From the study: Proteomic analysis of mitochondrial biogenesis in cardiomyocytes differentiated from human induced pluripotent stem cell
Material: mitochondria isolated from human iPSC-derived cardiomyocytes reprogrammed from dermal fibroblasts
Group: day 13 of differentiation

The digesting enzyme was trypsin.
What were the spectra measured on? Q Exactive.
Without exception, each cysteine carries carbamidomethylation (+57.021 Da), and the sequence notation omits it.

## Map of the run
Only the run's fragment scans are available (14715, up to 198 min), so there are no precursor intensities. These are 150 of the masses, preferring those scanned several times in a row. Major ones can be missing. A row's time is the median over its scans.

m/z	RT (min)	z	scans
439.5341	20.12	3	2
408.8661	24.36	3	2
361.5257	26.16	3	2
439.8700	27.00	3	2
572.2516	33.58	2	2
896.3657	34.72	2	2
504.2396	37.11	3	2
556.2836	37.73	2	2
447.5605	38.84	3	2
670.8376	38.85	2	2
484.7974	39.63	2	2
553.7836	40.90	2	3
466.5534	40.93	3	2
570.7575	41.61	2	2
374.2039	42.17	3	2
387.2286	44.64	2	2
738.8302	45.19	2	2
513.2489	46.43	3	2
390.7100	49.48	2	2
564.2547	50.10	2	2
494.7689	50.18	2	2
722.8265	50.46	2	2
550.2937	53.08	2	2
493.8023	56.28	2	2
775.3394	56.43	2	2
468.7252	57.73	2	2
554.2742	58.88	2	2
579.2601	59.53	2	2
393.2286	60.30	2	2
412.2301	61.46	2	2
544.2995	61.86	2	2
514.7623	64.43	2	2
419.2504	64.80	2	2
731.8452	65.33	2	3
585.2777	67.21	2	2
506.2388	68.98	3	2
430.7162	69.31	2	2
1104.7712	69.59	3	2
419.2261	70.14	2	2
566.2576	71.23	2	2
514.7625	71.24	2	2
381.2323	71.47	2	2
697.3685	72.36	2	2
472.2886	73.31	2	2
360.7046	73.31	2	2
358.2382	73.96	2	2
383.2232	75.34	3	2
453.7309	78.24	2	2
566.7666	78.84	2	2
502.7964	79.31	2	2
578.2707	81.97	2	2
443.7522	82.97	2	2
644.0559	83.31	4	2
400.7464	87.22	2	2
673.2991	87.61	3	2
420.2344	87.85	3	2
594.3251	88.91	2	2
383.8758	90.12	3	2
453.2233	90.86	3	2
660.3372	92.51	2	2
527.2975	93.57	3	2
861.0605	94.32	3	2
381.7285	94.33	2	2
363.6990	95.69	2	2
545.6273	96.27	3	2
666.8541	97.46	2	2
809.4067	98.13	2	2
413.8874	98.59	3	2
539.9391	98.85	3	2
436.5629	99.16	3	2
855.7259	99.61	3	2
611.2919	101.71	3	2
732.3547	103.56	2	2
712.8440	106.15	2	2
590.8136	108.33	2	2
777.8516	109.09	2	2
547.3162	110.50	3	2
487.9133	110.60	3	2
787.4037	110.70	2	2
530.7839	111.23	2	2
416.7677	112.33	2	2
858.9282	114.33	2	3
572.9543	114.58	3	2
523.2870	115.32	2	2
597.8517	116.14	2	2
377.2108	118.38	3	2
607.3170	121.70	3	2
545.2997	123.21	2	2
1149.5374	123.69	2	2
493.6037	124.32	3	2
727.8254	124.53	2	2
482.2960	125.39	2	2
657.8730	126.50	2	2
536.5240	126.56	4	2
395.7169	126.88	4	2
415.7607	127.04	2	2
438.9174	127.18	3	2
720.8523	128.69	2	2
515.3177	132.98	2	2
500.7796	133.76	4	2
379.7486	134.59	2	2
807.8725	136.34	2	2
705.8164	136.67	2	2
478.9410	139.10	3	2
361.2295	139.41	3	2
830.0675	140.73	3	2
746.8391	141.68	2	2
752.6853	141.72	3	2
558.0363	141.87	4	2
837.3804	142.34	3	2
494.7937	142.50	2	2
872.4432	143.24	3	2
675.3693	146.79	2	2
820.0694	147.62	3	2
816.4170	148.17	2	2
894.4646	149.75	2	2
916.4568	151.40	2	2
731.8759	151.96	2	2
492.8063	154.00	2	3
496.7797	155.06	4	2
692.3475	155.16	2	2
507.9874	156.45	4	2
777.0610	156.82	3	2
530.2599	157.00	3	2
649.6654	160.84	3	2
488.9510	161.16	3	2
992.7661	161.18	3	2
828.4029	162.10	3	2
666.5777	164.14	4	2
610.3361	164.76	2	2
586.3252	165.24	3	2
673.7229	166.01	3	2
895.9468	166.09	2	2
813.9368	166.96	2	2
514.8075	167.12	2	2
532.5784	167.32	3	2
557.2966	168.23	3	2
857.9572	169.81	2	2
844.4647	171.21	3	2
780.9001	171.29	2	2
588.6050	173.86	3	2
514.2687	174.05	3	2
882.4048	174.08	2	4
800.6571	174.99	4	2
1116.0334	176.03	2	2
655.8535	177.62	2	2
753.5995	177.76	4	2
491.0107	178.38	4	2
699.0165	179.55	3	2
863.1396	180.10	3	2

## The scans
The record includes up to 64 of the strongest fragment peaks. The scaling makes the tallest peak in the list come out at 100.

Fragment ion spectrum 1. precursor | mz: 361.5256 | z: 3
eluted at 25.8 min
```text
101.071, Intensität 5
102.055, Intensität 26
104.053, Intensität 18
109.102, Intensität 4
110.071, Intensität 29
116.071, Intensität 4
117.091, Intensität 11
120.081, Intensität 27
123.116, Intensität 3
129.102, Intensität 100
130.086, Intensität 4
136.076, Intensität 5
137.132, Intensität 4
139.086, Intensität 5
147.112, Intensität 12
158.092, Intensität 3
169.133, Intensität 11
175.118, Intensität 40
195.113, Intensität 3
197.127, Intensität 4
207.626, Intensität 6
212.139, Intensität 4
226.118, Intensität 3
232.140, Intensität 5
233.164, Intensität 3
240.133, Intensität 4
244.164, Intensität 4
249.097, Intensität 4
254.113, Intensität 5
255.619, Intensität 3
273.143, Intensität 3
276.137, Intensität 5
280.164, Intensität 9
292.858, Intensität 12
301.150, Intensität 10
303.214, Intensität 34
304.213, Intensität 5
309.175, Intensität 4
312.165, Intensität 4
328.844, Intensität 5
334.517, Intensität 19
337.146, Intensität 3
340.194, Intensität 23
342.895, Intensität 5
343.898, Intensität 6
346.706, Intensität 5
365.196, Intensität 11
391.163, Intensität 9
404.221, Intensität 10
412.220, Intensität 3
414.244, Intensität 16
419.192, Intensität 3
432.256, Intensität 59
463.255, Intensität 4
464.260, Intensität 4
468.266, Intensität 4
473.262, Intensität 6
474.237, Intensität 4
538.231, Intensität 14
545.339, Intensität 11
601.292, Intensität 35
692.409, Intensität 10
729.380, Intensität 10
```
Top hit: M(ox)KDFLEKR
Estimated confidence: 99%
Also possible: none in contention
Protein: Cilia- and flagella-associated protein 161 (CFAP161, Q6P656)
Identified fragments: E immonium 102.055, M immonium 104.053, F immonium 120.081, y1-17 158.092, y1 175.118, y3-18^2+ 207.626, b2-64 212.139, b2 276.137, y2 303.214, p-64^3+ 340.194, y5^2+ 346.706, b3 391.163, y6^2+ 404.221, y3-18 414.244, y3 432.256, y7^2+ 468.266, b4-64 474.237, b4 538.231, y4 545.339, y5 692.409

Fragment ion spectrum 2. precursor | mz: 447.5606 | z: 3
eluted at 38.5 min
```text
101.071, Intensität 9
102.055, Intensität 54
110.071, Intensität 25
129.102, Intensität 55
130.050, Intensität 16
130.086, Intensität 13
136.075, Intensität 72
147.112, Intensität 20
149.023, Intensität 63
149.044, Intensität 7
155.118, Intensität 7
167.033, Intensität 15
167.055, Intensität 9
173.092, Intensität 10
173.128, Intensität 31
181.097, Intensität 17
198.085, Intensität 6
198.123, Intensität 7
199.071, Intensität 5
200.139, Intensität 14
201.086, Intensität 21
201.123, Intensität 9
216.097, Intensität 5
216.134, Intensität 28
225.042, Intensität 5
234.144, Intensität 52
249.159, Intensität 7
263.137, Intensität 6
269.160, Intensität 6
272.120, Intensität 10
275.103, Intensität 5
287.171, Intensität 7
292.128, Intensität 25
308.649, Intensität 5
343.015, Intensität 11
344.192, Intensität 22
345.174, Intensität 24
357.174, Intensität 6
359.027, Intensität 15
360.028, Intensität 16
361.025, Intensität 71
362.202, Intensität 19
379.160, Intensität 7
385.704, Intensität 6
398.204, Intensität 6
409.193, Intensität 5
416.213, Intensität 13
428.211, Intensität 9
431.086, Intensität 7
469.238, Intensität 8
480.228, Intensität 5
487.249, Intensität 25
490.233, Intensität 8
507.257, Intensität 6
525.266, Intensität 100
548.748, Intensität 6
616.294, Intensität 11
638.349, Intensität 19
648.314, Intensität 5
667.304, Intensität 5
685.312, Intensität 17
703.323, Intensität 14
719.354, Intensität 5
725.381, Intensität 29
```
Top hit: SKAEAESLYQSK
Estimated confidence: 99%
Also possible: none in contention
Protein: Keratin, type II cytoskeletal 1 (KRT1, P04264) (or a close relative), a common contaminant
Identified fragments: Q immonium 101.071, E immonium 102.055, y1-18 129.102, y1-17 130.086, Y immonium 136.075, y1 147.112, y3-17^2+ 173.092, SL-28 internal 173.128, QS-18 internal 198.085, b2-18 198.123, KA internal 200.139, AE internal 201.086, SL internal 201.123, QS internal 216.097, b2 216.134, y2 234.144, y4^2+ 263.137, b3-18 269.160, b3 287.171, YQ internal 292.128, b6^2+ 308.649, y3-18 344.192, y3-17 345.174, y3 362.202, YQS internal 379.160, b4-18 398.204, b4 416.213, b5-18 469.238, b5 487.249, y4-18 507.257, y4 525.266, b6 616.294, y5 638.349, b7-18 685.312, b7 703.323, y6 725.381

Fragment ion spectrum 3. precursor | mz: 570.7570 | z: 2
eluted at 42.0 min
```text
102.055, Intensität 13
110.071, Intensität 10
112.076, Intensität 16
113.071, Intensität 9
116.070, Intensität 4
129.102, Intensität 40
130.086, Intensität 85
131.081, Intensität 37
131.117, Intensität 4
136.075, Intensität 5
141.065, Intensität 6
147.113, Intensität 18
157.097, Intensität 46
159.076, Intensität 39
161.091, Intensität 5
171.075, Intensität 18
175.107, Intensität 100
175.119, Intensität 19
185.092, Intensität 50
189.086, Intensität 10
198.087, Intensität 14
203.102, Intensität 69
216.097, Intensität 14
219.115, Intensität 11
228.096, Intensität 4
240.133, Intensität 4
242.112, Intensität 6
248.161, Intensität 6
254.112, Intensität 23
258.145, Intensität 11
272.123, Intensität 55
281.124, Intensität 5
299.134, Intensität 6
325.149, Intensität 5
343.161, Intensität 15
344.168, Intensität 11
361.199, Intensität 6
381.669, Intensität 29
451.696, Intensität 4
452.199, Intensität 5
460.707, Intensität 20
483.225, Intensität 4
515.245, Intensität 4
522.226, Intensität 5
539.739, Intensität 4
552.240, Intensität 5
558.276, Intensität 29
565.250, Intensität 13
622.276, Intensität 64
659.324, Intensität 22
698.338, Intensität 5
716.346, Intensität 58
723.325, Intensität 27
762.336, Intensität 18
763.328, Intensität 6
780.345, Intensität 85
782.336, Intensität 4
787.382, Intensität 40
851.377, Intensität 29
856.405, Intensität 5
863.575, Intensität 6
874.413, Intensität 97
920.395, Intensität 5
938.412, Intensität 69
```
Top hit: TTSAGTGGM(ox)WR
Estimated confidence: 99%
Also possible: none in contention
Protein: Protein transport protein Sec61 subunit beta (SEC61B, P60468)
Identified fragments: SA-28 internal 131.081, SA-18 internal 141.065, SA internal 159.076, TS-28 internal 161.091, TS-18 internal 171.075, a2 175.107, y1 175.119, b2-18 185.092, TS internal 189.086, SAG-18 internal 198.087, b2 203.102, SAG internal 216.097, b3-18 272.123, b4-18 343.161, y2-17 344.168, y2 361.199, y7-18^2+ 381.669, y9-18^2+ 460.707, y5-64 558.276, y4 565.250, y5 622.276, y6-64 659.324, y7-64 716.346, y6 723.325, y7-18 762.336, y7-17 763.328, y7 780.345, y8-64 787.382, y8 851.377, y9-64 874.413, y9-18 920.395, y9 938.412

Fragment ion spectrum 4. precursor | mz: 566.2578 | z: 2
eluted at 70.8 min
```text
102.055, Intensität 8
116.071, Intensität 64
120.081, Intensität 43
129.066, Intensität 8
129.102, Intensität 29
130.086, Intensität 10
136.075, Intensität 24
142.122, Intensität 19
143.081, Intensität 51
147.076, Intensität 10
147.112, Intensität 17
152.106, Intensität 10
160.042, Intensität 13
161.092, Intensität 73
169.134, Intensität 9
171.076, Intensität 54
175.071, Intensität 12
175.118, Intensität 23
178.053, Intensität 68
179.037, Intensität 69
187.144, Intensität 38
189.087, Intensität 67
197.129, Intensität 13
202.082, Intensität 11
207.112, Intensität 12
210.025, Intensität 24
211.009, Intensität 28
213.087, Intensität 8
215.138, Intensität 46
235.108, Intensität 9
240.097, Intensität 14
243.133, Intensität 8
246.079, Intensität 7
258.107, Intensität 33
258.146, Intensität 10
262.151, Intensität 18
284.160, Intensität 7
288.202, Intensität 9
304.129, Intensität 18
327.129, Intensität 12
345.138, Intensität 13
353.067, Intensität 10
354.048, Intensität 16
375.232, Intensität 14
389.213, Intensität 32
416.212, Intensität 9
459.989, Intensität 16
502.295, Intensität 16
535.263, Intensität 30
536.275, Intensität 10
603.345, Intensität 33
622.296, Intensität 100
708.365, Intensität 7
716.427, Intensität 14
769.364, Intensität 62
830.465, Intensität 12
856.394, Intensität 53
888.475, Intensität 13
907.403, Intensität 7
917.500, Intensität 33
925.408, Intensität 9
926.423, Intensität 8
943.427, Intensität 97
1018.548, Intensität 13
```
Top hit: STSSFSCLSR
Estimated confidence: 99%
Also possible: none in contention
Protein: Keratin, type II cytoskeletal 2 epidermal (KRT2, P35908) (or a close relative), a common contaminant
Identified fragments: F immonium 120.081, SS-28 internal 147.076, a2 161.092, b2-18 171.076, SS internal 175.071, y1 175.118, b2 189.087, SF-28 internal 207.112, SF internal 235.108, b3-18 258.107, y2 262.151, b4-18 345.138, y3 375.232, y4 535.263, y5 622.296, y6 769.364, y7 856.394, y8-18 925.408, y8 943.427

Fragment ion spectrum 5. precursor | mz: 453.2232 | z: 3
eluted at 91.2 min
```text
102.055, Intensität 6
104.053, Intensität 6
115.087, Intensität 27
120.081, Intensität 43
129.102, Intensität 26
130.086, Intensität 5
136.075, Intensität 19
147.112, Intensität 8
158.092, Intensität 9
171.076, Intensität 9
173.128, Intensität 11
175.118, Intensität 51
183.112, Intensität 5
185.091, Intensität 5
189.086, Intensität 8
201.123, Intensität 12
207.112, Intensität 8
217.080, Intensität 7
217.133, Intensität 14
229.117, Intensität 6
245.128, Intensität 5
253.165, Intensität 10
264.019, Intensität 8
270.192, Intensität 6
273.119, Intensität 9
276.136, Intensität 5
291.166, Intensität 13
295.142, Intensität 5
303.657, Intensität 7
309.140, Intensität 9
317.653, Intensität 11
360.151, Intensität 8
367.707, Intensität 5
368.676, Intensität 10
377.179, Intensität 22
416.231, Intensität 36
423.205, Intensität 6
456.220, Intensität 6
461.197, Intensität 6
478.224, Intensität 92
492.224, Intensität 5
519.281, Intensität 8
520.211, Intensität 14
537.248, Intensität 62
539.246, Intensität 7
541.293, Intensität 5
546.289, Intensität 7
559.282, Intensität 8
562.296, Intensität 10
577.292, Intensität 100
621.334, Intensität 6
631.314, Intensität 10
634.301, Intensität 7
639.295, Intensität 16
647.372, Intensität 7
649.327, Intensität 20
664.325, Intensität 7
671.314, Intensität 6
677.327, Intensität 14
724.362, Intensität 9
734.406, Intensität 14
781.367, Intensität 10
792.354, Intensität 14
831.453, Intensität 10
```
Top hit: M(ox)KFNPFVTSDR
Estimated confidence: 99%
Also possible: none in contention
Protein: Large ribosomal subunit protein uL24 (RPL26, P61254) (or a close relative)
Identified fragments: M immonium 104.053, F immonium 120.081, y1-17 158.092, TS-18 internal 171.076, VT-28 internal 173.128, y1 175.118, VT-18 internal 183.112, TS internal 189.086, VT internal 201.123, PF-28 internal 217.133, PF internal 245.128, y2-17 273.119, b2 276.136, b5-17^2+ 309.140, b5^2+ 317.653, y3-17 360.151, y3 377.179, b3 423.205, y4-17 461.197, y4 478.224, b4 537.248, y5-18 559.282, y5 577.292, b5 634.301, y6 724.362, b6 781.367

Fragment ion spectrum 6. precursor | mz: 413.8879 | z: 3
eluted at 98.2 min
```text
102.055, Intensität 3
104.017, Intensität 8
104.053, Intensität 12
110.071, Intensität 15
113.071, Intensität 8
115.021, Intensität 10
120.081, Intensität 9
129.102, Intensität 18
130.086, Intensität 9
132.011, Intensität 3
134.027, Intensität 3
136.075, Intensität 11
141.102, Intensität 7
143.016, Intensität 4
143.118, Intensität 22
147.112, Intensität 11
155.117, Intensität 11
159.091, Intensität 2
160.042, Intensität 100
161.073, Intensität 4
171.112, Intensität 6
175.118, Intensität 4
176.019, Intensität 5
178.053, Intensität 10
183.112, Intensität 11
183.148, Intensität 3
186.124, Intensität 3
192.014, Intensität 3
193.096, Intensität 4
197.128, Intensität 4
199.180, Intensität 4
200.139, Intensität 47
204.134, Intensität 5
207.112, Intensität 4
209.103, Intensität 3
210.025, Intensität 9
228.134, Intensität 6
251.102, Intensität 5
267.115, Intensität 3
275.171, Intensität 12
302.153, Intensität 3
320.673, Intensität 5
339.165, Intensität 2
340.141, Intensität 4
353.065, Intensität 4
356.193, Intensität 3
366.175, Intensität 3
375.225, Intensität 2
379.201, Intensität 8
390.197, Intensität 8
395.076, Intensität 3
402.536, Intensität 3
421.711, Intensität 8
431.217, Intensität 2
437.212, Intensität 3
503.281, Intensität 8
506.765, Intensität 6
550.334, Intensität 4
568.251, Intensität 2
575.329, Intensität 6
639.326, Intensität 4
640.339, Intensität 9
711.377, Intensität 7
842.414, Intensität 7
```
Top hit: NIGIMAHIDAGK
Estimated confidence: 99%
Also possible: none in contention
Protein: Ribosome-releasing factor 2, mitochondrial (GFM2, Q969S9)
Identified fragments: M immonium 104.053, H immonium 110.071, y1-18 129.102, y1-17 130.086, y1 147.112, y2-18 186.124, a2 200.139, y2 204.134, b2 228.134, y3 275.171, GIM internal 302.153, y6^2+ 320.673, MAH internal 340.141, y7^2+ 356.193, HID internal 366.175, y4 390.197, y8^2+ 421.711, AHID internal 437.212, y5 503.281, y10^2+ 506.765, y6 640.339, y7 711.377, y8 842.414

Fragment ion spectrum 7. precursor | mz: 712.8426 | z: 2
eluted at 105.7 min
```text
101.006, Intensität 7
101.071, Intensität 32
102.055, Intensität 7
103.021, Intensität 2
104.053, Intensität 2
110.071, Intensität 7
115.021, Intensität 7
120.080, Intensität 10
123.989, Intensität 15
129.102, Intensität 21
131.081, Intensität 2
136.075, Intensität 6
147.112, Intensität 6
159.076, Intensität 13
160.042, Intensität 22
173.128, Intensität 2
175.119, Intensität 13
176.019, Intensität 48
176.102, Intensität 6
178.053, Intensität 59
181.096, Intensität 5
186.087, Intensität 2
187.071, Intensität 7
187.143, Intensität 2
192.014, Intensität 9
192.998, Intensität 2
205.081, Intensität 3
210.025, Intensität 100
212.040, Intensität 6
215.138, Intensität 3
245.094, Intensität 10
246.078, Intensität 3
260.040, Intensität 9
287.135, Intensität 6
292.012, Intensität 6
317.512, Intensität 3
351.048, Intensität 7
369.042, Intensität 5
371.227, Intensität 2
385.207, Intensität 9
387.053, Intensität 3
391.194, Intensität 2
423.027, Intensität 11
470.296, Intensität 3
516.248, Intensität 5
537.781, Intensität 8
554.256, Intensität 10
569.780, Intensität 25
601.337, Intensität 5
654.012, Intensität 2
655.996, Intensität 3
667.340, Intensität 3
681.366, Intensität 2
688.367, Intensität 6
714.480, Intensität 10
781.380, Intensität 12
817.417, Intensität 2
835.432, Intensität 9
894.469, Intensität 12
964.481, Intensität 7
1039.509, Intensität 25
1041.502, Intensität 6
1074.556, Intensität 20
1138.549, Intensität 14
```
Top hit: TGQPM(ox)INLYTDR
Estimated confidence: 99%
Also possible: none in contention
Protein: RNA-binding protein FUS (FUS, P35637)
Identified fragments: Q immonium 101.071, M immonium 104.053, a2 131.081, Y immonium 136.075, b2 159.076, y1 175.119, b3 287.135, y3 391.194, y9-64^2+ 537.781, y4 554.256, y9^2+ 569.780, y5 667.340, y6 781.380, y7 894.469, y8 1041.502, y9-64 1074.556, y9 1138.549

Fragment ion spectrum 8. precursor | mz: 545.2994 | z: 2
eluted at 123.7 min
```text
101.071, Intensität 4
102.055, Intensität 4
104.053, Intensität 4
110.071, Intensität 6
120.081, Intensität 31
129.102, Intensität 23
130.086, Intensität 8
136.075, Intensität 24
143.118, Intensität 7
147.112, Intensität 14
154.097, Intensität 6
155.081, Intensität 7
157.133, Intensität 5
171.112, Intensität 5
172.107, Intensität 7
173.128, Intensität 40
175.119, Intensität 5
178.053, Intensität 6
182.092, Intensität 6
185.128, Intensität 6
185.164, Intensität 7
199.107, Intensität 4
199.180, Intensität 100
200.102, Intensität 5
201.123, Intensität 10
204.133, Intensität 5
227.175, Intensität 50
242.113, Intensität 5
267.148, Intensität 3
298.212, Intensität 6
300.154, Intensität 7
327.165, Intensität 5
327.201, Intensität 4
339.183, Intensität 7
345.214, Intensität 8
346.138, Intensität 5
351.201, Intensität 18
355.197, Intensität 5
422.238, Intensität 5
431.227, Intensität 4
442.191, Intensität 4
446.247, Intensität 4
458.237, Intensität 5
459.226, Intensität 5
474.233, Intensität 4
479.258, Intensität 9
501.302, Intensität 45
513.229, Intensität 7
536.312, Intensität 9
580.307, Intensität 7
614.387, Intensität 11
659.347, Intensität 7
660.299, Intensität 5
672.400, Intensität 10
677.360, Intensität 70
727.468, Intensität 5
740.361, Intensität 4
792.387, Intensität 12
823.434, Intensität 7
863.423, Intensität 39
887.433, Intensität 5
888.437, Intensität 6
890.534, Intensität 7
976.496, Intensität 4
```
Top hit: LLADPTGAFGK
Estimated confidence: 99%
Also possible: none in contention
Protein: Peroxiredoxin-5, mitochondrial (PRDX5, P30044)
Identified fragments: F immonium 120.081, y1-18 129.102, y1-17 130.086, y1 147.112, LA-28 internal 157.133, PT-28 internal 171.112, LA internal 185.128, PT internal 199.107, a2 199.180, y2 204.133, b2 227.175, b3 298.212, LAD internal 300.154, PTGA internal 327.165, y7^2+ 339.183, y3 351.201, y4 422.238, PTGAF internal 474.233, y5 479.258, y6 580.307, y7-18 659.347, y7 677.360, y8 792.387, y9 863.423

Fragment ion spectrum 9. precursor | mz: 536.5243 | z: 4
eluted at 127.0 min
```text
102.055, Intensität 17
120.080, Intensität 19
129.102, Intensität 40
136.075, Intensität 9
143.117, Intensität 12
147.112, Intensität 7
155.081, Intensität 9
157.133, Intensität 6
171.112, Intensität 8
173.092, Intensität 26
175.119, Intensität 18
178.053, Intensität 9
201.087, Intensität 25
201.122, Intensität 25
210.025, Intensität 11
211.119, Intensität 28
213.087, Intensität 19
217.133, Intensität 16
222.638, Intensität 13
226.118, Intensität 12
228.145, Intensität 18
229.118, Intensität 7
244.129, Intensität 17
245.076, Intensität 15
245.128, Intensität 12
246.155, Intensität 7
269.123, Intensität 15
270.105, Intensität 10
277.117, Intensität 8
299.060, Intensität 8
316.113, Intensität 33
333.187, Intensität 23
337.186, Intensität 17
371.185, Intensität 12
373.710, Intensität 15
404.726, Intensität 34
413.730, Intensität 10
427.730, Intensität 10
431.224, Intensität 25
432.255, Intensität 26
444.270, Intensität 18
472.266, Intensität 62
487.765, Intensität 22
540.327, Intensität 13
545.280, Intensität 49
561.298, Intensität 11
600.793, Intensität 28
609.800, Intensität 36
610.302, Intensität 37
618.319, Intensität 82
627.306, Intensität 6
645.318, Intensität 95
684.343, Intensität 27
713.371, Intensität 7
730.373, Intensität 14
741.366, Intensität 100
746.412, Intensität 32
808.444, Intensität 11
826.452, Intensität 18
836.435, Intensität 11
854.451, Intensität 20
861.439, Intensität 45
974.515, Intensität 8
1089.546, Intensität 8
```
Top hit: ARPFPDGLAEDIDKGEVSAR
Estimated confidence: 99%
Also possible: none in contention
Protein: Elongation factor 2 (EEF2, P13639)
Identified fragments: E immonium 102.055, F immonium 120.080, GL-28 internal 143.117, GL internal 171.112, AE-28 internal 173.092, y1 175.119, AE internal 201.087, DI-28 internal 201.122, b2-17 211.119, PD internal 213.087, PF-28 internal 217.133, b2 228.145, DI internal 229.118, DK internal 244.129, ED internal 245.076, PF internal 245.128, y2 246.155, PDG internal 270.105, AED internal 316.113, y3 333.187, b7^2+ 371.185, y7^2+ 373.710, b8^2+ 427.730, y8^2+ 431.224, y4 432.255, a4 444.270, b4 472.266, y9^2+ 487.765, y10^2+ 545.280, y5 561.298, y11-18^2+ 600.793, y11^2+ 609.800, y11^2+ 13C 610.302, y6 618.319, y12^2+ 645.318, b6 684.343, a7 713.371, y14^2+ 730.373, b7 741.366, y7 746.412, a8 826.452, b8-18 836.435, b8 854.451, y8 861.439, y9 974.515, y10 1089.546

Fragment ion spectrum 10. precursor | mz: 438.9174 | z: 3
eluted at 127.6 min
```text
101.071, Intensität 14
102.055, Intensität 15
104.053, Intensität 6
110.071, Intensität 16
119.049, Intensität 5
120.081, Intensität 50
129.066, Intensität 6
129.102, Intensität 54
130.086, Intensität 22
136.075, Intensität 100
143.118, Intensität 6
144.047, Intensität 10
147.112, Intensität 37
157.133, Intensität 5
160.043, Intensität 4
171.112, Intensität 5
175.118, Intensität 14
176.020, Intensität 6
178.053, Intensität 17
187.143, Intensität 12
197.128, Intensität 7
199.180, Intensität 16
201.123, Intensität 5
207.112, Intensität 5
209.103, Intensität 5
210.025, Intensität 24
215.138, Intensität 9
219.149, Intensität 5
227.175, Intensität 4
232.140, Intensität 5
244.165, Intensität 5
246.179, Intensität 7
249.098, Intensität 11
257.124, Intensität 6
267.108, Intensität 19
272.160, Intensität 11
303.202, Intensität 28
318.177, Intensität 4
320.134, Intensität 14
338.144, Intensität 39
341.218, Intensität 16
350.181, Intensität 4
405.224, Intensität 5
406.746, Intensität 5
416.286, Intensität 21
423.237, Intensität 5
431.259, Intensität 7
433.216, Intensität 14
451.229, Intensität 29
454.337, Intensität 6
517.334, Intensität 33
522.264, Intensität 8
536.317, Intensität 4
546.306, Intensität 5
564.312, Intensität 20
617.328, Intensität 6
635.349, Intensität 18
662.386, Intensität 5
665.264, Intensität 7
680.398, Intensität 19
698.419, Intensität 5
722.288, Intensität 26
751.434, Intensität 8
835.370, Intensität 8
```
Top hit: EHALLAYTLGVK
Estimated confidence: 99%
Also possible: none in contention
Protein: Elongation factor 1-alpha 1 (EEF1A1, P68104) (or a close relative)
Identified fragments: a1 102.055, H immonium 110.071, y1-18 129.102, y1-17 130.086, Y immonium 136.075, LG-28 internal 143.118, y1 147.112, LG internal 171.112, TL-28 internal 187.143, TL-18 internal 197.128, LL-28 internal 199.180, HA internal 209.103, TL internal 215.138, LL internal 227.175, y2 246.179, b2-18 249.098, b2 267.108, TLG internal 272.160, y3 303.202, b6^2+ 318.177, b3-18 320.134, b3 338.144, y4 416.286, a4 423.237, b4-18 433.216, b4 451.229, y5 517.334, a5 536.317, b5-18 546.306, b5 564.312, b6 635.349, y6-18 662.386, y6 680.398, y7 751.434

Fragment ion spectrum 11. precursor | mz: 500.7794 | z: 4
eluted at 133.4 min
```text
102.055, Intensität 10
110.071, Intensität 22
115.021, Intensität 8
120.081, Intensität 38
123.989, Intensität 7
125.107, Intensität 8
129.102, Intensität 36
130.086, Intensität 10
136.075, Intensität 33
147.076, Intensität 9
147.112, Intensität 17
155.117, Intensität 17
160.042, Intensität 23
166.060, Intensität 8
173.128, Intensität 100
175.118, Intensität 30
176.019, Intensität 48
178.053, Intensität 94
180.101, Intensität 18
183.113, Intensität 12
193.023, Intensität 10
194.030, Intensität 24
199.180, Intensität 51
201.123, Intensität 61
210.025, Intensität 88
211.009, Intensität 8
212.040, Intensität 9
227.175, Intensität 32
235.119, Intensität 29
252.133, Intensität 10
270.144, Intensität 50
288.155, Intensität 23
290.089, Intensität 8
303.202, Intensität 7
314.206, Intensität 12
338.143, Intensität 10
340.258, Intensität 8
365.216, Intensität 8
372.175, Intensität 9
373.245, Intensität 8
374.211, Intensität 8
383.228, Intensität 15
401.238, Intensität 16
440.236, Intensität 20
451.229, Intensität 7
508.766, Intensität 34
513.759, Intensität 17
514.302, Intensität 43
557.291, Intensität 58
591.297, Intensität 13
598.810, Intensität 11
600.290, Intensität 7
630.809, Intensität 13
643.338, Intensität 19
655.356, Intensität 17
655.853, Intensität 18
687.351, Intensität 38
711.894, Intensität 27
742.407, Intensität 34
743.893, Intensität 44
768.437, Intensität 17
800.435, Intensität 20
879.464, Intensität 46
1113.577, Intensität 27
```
Top hit: LSSLIILM(ox)PHHVEPLER
Estimated confidence: 99%
Also possible: none in contention
Protein: Serpin H1 (SERPINH1, P50454)
Identified fragments: E immonium 102.055, H immonium 110.071, a2 173.128, y1 175.118, b2-18 183.113, LI-28 internal 199.180, b2 201.123, LI internal 227.175, PH internal 235.119, b3-18 270.144, b3 288.155, SLI internal 314.206, LII internal 340.258, PHH internal 372.175, a4 373.245, ILM(ox) internal 374.211, b4-18 383.228, b4 401.238, y7^2+ 440.236, y8^2+ 508.766, y4 514.302, y9^2+ 557.291, y10-64^2+ 598.810, PHHVE internal 600.290, y10^2+ 630.809, y5 643.338, y11-64^2+ 655.356, y11-64^2+ 13C 655.853, y11^2+ 687.351, y6 742.407, y13-64^2+ 768.437, y13^2+ 800.435, y7 879.464, y9 1113.577

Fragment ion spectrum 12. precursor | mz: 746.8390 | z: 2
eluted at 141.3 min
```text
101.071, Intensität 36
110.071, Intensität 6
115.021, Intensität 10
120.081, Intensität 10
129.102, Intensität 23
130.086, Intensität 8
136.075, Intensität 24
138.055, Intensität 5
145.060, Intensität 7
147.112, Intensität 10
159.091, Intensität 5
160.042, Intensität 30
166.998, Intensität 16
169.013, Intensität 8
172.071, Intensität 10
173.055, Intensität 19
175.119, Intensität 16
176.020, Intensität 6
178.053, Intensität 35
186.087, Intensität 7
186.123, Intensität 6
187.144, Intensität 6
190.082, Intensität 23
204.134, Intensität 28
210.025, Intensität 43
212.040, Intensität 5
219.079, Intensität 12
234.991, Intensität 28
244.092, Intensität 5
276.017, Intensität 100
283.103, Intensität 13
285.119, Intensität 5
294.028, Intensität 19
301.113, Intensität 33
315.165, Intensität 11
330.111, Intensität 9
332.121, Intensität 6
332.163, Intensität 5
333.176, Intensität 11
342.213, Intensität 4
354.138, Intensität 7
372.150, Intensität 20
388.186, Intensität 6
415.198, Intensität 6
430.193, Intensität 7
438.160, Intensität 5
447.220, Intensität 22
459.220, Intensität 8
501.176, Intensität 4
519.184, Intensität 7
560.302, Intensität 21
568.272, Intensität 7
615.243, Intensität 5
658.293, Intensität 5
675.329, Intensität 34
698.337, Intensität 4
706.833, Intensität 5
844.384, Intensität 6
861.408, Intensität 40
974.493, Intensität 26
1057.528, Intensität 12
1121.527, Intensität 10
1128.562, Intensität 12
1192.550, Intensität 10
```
Top hit: DGQAM(ox)LWDLNEGK
Estimated confidence: 99%
Also possible: none in contention
Protein: Small ribosomal subunit protein RACK1 (RACK1, P63244)
Identified fragments: Q immonium 101.071, y1-18 129.102, y1-17 130.086, a2 145.060, y1 147.112, W immonium 159.091, b2 173.055, y2-18 186.123, y2 204.134, b3-18 283.103, b3 301.113, y3-18 315.165, AM(ox)L internal 332.163, y3 333.176, b4-18 354.138, b4 372.150, LWD internal 415.198, y4-17 430.193, y4 447.220, b5-18 501.176, b5 519.184, y5 560.302, b6-64 568.272, b6-17 615.243, y6 675.329, y7-17 844.384, y7 861.408, y8 974.493, y9-64 1057.528, y9 1121.527, y10-64 1128.562

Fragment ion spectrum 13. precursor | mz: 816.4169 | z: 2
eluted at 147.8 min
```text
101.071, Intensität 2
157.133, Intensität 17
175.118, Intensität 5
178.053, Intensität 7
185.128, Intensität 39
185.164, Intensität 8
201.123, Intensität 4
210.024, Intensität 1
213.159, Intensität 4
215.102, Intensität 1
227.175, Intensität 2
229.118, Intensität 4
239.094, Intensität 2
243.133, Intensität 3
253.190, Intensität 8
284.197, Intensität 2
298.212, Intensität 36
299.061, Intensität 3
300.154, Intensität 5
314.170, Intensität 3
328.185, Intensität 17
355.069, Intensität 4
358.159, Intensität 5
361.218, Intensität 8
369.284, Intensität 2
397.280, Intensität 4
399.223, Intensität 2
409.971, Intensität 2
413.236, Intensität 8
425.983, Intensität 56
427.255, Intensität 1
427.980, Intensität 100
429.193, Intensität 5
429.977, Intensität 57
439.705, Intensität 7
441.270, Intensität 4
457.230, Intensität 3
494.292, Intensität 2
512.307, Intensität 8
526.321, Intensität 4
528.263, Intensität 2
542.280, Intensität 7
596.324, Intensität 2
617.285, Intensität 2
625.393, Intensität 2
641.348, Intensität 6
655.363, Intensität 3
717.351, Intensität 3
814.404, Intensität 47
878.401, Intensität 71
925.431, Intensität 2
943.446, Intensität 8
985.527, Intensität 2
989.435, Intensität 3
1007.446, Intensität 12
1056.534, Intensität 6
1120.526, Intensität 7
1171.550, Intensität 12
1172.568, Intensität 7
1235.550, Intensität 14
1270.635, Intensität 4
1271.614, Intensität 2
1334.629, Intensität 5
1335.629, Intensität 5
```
Top hit: AILVDLEPGTM(ox)DSVR
Estimated confidence: 99%
Also possible: none in contention
Protein: Tubulin beta chain (TUBB, P07437) (or a close relative)
Identified fragments: a2 157.133, y1 175.118, b2 185.128, b3 298.212, LVD internal 328.185, DLE internal 358.159, y3 361.218, a4 369.284, b4 397.280, y8^2+ 439.705, ILVD internal 441.270, VDLE internal 457.230, b5-18 494.292, b5 512.307, b6 625.393, y7-64 717.351, y8-64 814.404, y8 878.401, y9-64 943.446, y9-18 989.435, y9 1007.446, y10-64 1056.534, y10 1120.526, y11-64 1171.550, y11 1235.550, b12 1271.614, y12 1334.629, y12 13C 1335.629

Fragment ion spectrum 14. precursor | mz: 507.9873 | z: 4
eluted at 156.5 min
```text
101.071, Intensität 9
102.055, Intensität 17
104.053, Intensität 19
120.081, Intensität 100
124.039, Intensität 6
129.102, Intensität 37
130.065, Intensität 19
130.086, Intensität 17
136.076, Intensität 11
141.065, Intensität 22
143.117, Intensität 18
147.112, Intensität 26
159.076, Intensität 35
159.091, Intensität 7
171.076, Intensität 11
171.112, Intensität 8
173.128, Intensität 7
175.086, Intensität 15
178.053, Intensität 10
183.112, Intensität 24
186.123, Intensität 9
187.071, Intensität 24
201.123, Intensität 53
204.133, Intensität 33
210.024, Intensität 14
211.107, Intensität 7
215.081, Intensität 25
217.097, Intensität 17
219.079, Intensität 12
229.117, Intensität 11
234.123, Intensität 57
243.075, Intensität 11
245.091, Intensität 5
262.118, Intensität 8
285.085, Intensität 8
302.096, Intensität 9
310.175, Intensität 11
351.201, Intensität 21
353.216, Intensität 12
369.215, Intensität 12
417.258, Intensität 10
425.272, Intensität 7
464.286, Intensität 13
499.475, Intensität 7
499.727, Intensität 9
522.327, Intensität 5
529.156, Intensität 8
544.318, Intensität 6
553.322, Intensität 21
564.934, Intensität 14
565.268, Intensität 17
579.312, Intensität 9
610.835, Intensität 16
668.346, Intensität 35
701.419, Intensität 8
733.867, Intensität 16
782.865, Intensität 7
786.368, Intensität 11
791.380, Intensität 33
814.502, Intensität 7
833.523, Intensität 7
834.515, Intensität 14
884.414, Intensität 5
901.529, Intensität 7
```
Top hit: NFGEDMDDERLKDLFGK
Estimated confidence: 99%
Also possible: none in contention
Protein: Polyadenylate-binding protein 1 (PABPC1, P11940) (or a close relative)
Identified fragments: E immonium 102.055, M immonium 104.053, F immonium 120.081, y1-18 129.102, y1-17 130.086, y1 147.112, GE-28 internal 159.076, y2-18 186.123, GE internal 187.071, DL-28 internal 201.123, y2 204.133, DL internal 229.117, a2 234.123, b2-17 245.091, b2 262.118, GED internal 302.096, y3 351.201, y9^3+ 369.215, y4 464.286, y9-18^2+ 544.318, y9^2+ 553.322, y5 579.312, y10^2+ 610.835, y11^2+ 668.346, y12^2+ 733.867, y13-17^2+ 782.865, y13^2+ 791.380, y15^2+ 884.414

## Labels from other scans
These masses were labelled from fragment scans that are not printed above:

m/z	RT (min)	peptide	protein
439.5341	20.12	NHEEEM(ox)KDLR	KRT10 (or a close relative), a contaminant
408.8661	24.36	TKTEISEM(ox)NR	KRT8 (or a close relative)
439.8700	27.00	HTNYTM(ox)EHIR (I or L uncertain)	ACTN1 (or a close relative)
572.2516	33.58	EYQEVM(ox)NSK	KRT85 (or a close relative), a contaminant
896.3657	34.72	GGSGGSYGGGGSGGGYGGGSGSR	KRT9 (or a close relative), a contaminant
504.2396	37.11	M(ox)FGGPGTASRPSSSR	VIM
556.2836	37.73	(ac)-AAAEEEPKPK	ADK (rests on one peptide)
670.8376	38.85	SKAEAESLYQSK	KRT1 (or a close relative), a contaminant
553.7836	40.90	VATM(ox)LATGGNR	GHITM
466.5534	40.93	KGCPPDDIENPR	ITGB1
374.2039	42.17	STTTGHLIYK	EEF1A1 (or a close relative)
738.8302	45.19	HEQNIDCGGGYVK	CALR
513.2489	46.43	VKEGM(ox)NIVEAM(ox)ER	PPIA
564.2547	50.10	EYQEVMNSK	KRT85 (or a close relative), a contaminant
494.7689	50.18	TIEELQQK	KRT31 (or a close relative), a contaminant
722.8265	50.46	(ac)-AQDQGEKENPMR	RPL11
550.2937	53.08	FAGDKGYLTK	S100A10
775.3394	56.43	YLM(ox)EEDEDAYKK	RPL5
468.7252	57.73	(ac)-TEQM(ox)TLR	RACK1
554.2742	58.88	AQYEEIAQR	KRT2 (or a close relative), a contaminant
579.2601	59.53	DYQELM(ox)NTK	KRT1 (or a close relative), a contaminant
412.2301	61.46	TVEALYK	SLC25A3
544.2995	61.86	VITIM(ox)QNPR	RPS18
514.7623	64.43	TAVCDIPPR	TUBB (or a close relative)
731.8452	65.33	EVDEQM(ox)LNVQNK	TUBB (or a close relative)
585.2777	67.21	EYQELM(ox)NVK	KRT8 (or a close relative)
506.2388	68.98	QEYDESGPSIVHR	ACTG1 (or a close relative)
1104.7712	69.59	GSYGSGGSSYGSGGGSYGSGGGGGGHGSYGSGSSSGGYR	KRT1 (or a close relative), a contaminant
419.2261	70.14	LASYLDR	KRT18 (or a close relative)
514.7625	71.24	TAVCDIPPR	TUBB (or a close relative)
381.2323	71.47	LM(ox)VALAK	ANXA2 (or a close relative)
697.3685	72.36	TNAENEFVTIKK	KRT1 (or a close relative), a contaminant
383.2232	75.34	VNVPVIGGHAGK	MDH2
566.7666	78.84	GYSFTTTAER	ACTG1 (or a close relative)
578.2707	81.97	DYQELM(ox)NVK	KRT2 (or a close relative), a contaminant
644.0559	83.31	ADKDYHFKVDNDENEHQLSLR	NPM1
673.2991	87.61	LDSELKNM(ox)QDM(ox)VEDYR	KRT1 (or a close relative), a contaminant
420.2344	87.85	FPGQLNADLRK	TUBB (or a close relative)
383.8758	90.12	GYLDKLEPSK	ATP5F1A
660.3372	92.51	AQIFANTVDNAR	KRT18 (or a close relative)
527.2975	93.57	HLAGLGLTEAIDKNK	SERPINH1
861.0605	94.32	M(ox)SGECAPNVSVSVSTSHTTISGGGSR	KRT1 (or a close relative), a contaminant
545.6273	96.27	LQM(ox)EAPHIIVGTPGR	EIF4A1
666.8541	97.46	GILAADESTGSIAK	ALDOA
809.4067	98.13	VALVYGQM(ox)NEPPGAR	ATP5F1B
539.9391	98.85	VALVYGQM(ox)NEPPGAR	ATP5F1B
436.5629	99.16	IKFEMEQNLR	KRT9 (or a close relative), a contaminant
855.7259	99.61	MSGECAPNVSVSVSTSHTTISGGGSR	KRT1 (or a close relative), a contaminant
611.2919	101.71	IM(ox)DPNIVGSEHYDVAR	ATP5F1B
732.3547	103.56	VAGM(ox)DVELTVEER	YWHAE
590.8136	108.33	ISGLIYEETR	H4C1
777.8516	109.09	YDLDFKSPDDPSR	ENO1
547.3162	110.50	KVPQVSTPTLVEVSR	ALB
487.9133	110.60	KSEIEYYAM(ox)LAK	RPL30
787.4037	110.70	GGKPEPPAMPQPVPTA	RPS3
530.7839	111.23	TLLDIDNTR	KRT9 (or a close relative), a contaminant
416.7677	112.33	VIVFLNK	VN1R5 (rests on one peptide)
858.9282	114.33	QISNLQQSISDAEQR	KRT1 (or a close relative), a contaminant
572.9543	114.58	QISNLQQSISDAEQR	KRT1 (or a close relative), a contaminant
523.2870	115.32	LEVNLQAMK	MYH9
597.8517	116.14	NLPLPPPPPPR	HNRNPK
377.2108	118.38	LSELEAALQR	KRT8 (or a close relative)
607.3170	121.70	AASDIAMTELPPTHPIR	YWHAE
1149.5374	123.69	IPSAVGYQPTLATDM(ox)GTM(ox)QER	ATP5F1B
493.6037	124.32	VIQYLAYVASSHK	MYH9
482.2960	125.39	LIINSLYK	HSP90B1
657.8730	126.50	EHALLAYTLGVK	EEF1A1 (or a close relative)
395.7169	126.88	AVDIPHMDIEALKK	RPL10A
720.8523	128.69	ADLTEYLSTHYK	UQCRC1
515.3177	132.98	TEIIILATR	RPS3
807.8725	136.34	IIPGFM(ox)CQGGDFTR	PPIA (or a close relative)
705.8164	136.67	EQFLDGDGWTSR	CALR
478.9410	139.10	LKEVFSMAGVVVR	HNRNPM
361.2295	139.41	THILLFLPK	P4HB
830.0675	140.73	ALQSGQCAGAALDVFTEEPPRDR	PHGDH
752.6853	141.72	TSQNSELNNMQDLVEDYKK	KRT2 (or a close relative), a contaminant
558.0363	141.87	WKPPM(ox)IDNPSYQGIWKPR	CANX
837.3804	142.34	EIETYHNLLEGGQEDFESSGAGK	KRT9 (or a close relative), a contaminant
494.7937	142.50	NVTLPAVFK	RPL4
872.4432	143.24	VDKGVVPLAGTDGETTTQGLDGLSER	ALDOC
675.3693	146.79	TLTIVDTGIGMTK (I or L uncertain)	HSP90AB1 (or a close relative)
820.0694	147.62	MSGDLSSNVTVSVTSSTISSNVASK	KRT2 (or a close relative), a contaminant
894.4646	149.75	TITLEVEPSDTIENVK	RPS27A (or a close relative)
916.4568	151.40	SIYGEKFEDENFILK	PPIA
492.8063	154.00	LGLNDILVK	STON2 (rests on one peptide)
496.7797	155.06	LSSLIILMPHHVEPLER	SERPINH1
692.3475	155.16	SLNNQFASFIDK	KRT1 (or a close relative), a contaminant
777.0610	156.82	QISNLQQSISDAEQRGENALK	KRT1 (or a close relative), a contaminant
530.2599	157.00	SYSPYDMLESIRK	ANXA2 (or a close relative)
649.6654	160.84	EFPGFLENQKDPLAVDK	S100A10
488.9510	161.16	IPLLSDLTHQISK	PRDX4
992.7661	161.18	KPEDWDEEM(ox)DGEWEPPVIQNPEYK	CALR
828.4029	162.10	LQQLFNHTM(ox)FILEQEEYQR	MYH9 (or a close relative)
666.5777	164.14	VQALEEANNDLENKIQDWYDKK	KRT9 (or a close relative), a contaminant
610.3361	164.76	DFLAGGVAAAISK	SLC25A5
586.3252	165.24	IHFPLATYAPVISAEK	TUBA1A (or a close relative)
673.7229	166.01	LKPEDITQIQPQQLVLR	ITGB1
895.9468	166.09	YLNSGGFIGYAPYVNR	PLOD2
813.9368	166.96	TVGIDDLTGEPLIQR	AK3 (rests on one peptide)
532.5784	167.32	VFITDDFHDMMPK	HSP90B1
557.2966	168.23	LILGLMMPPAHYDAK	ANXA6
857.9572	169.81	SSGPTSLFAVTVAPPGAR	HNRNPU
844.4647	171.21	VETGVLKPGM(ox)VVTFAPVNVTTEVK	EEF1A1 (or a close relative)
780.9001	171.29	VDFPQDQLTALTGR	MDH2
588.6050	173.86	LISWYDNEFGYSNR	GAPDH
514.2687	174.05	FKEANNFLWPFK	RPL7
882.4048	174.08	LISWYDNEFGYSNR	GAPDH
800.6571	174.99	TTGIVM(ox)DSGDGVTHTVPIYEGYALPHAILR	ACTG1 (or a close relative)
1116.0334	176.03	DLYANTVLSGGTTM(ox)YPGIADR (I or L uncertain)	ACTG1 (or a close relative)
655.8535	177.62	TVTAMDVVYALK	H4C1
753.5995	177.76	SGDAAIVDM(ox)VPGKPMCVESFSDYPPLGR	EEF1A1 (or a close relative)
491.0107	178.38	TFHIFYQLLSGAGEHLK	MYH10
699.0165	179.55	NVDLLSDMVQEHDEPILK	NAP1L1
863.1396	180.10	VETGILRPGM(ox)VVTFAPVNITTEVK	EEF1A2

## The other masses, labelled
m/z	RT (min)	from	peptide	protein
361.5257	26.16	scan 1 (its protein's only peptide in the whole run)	M(ox)KDFLEKR	CFAP161 (rests on one peptide)
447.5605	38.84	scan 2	SKAEAESLYQSK	KRT1 (or a close relative), a contaminant
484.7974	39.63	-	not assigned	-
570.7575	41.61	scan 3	TTSAGTGGM(ox)WR	SEC61B
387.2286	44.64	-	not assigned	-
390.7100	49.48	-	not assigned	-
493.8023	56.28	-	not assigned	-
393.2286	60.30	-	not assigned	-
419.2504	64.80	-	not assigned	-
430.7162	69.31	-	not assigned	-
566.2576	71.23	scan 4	STSSFSCLSR	KRT2 (or a close relative), a contaminant
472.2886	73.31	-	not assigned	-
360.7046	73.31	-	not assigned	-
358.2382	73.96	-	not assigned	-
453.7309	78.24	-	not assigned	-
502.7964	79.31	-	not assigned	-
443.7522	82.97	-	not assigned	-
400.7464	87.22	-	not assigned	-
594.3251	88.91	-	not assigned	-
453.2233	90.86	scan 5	M(ox)KFNPFVTSDR	RPL26 (or a close relative)
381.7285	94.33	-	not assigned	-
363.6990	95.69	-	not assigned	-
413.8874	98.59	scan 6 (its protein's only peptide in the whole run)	NIGIMAHIDAGK	GFM2 (rests on one peptide)
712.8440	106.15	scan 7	TGQPM(ox)INLYTDR	FUS
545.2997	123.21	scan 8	LLADPTGAFGK	PRDX5
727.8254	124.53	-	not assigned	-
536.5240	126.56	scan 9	ARPFPDGLAEDIDKGEVSAR	EEF2
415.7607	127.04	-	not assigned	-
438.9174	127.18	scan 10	EHALLAYTLGVK	EEF1A1 (or a close relative)
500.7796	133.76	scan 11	LSSLIILM(ox)PHHVEPLER	SERPINH1
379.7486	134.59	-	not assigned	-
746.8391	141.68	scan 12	DGQAM(ox)LWDLNEGK	RACK1
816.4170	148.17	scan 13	AILVDLEPGTM(ox)DSVR	TUBB (or a close relative)
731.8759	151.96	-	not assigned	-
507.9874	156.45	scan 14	NFGEDMDDERLKDLFGK	PABPC1 (or a close relative)
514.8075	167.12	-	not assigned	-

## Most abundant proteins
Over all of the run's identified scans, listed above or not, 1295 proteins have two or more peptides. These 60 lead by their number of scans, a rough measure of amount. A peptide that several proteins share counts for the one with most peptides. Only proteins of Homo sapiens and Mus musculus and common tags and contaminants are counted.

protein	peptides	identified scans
Myosin-9 (MYH9, P35579)	117	197
Keratin, type II cytoskeletal 1 (KRT1, P04264), a common contaminant	49	158
Actin, cytoplasmic 2 (ACTG1, P63261)	23	124
Keratin, type I cytoskeletal 9 (KRT9, P35527), a common contaminant	41	120
Neuroblast differentiation-associated protein AHNAK (AHNAK, Q09666)	107	119
Myosin-10 (MYH10, P35580)	74	108
Keratin, type I cytoskeletal 10 (KRT10, P13645), a common contaminant	35	104
Tubulin beta chain (TUBB, P07437)	31	101
Cytoplasmic dynein 1 heavy chain 1 (DYNC1H1, Q14204)	92	97
Keratin, type II cytoskeletal 8 (KRT8, P05787)	39	94
Filamin-C (FLNC, Q14315)	76	84
Keratin, type II cytoskeletal 2 epidermal (KRT2, P35908), a common contaminant	46	82
Glyceraldehyde-3-phosphate dehydrogenase (GAPDH, P04406)	22	77
Endoplasmin (HSP90B1, P14625)	49	74
Clathrin heavy chain 1 (CLTC, Q00610)	58	73
Elongation factor 1-alpha 1 (EEF1A1, P68104) (or a close relative)	23	73
Endoplasmic reticulum chaperone BiP (HSPA5, P11021)	37	71
Serpin H1 (SERPINH1, P50454)	26	61
Elongation factor 2 (EEF2, P13639)	38	59
ATP synthase F(1) complex subunit beta, mitochondrial (ATP5F1B, P06576)	25	59
60 kDa heat shock protein, mitochondrial (HSPD1, P10809)	33	57
Tubulin alpha-1A chain (TUBA1A, Q71U36) (or a close relative)	28	56
Filamin-A (FLNA, P21333)	48	55
Keratin, type I cytoskeletal 18 (KRT18, P05783)	28	55
DNA-dependent protein kinase catalytic subunit (PRKDC, P78527)	50	53
Annexin A2 (ANXA2, P07355)	29	53
Fatty acid synthase (FASN, P49327)	48	51
Myosin-7 (MYH7, P12883)	45	51
Fibronectin (FN1, P02751)	45	51
Heat shock protein HSP 90-beta (HSP90AB1, P08238)	31	48
Annexin A6 (ANXA6, P08133)	36	47
Neutral alpha-glucosidase AB (GANAB, Q14697)	32	46
Keratin, type I cytoskeletal 19 (KRT19, P08727)	27	44
Pyruvate kinase PKM (PKM, P14618)	30	43
Sodium/potassium-transporting ATPase subunit alpha-1 (ATP1A1, P05023)	29	41
ATP synthase F(1) complex subunit alpha, mitochondrial (ATP5F1A, P25705)	28	41
Filamin-B (FLNB, O75369)	38	40
Alpha-actinin-1 (ACTN1, P12814)	33	40
Cytoskeleton-associated protein 4 (CKAP4, Q07065)	25	40
Fructose-bisphosphate aldolase A (ALDOA, P04075)	24	40
Desmoplakin (DSP, P15924)	39	39
Keratin, type II cuticular Hb5 (KRT85, P78386), a common contaminant	26	39
Protein disulfide-isomerase A3 (PDIA3, P30101)	28	38
Staphylococcal nuclease domain-containing protein 1 (SND1, Q7KZF4)	28	38
Protein disulfide-isomerase A4 (PDIA4, P13667)	27	38
Protein disulfide-isomerase (P4HB, P07237)	25	38
Spectrin alpha chain, non-erythrocytic 1 (SPTAN1, Q13813)	33	36
Vimentin (VIM, P08670)	25	36
Eukaryotic initiation factor 4A-I (EIF4A1, P60842)	20	36
Heat shock cognate 71 kDa protein (HSPA8, P11142)	21	33
Histone H4 (H4C1, P62805)	11	33
Myosin-6 (MYH6, P13533)	24	32
Small ribosomal subunit protein uS3 (RPS3, P23396)	19	32
Heterogeneous nuclear ribonucleoprotein K (HNRNPK, P61978)	18	32
Peroxiredoxin-1 (PRDX1, Q06830)	14	32
Vigilin (HDLBP, Q00341)	27	31
Keratin, type I cytoskeletal 14 (KRT14, P02533), a common contaminant	24	31
Alpha-actinin-4 (ACTN4, O43707)	23	31
Spectrin beta chain, non-erythrocytic 1 (SPTBN1, Q01082)	30	30
ATP-dependent RNA helicase A (DHX9, Q08211)	25	30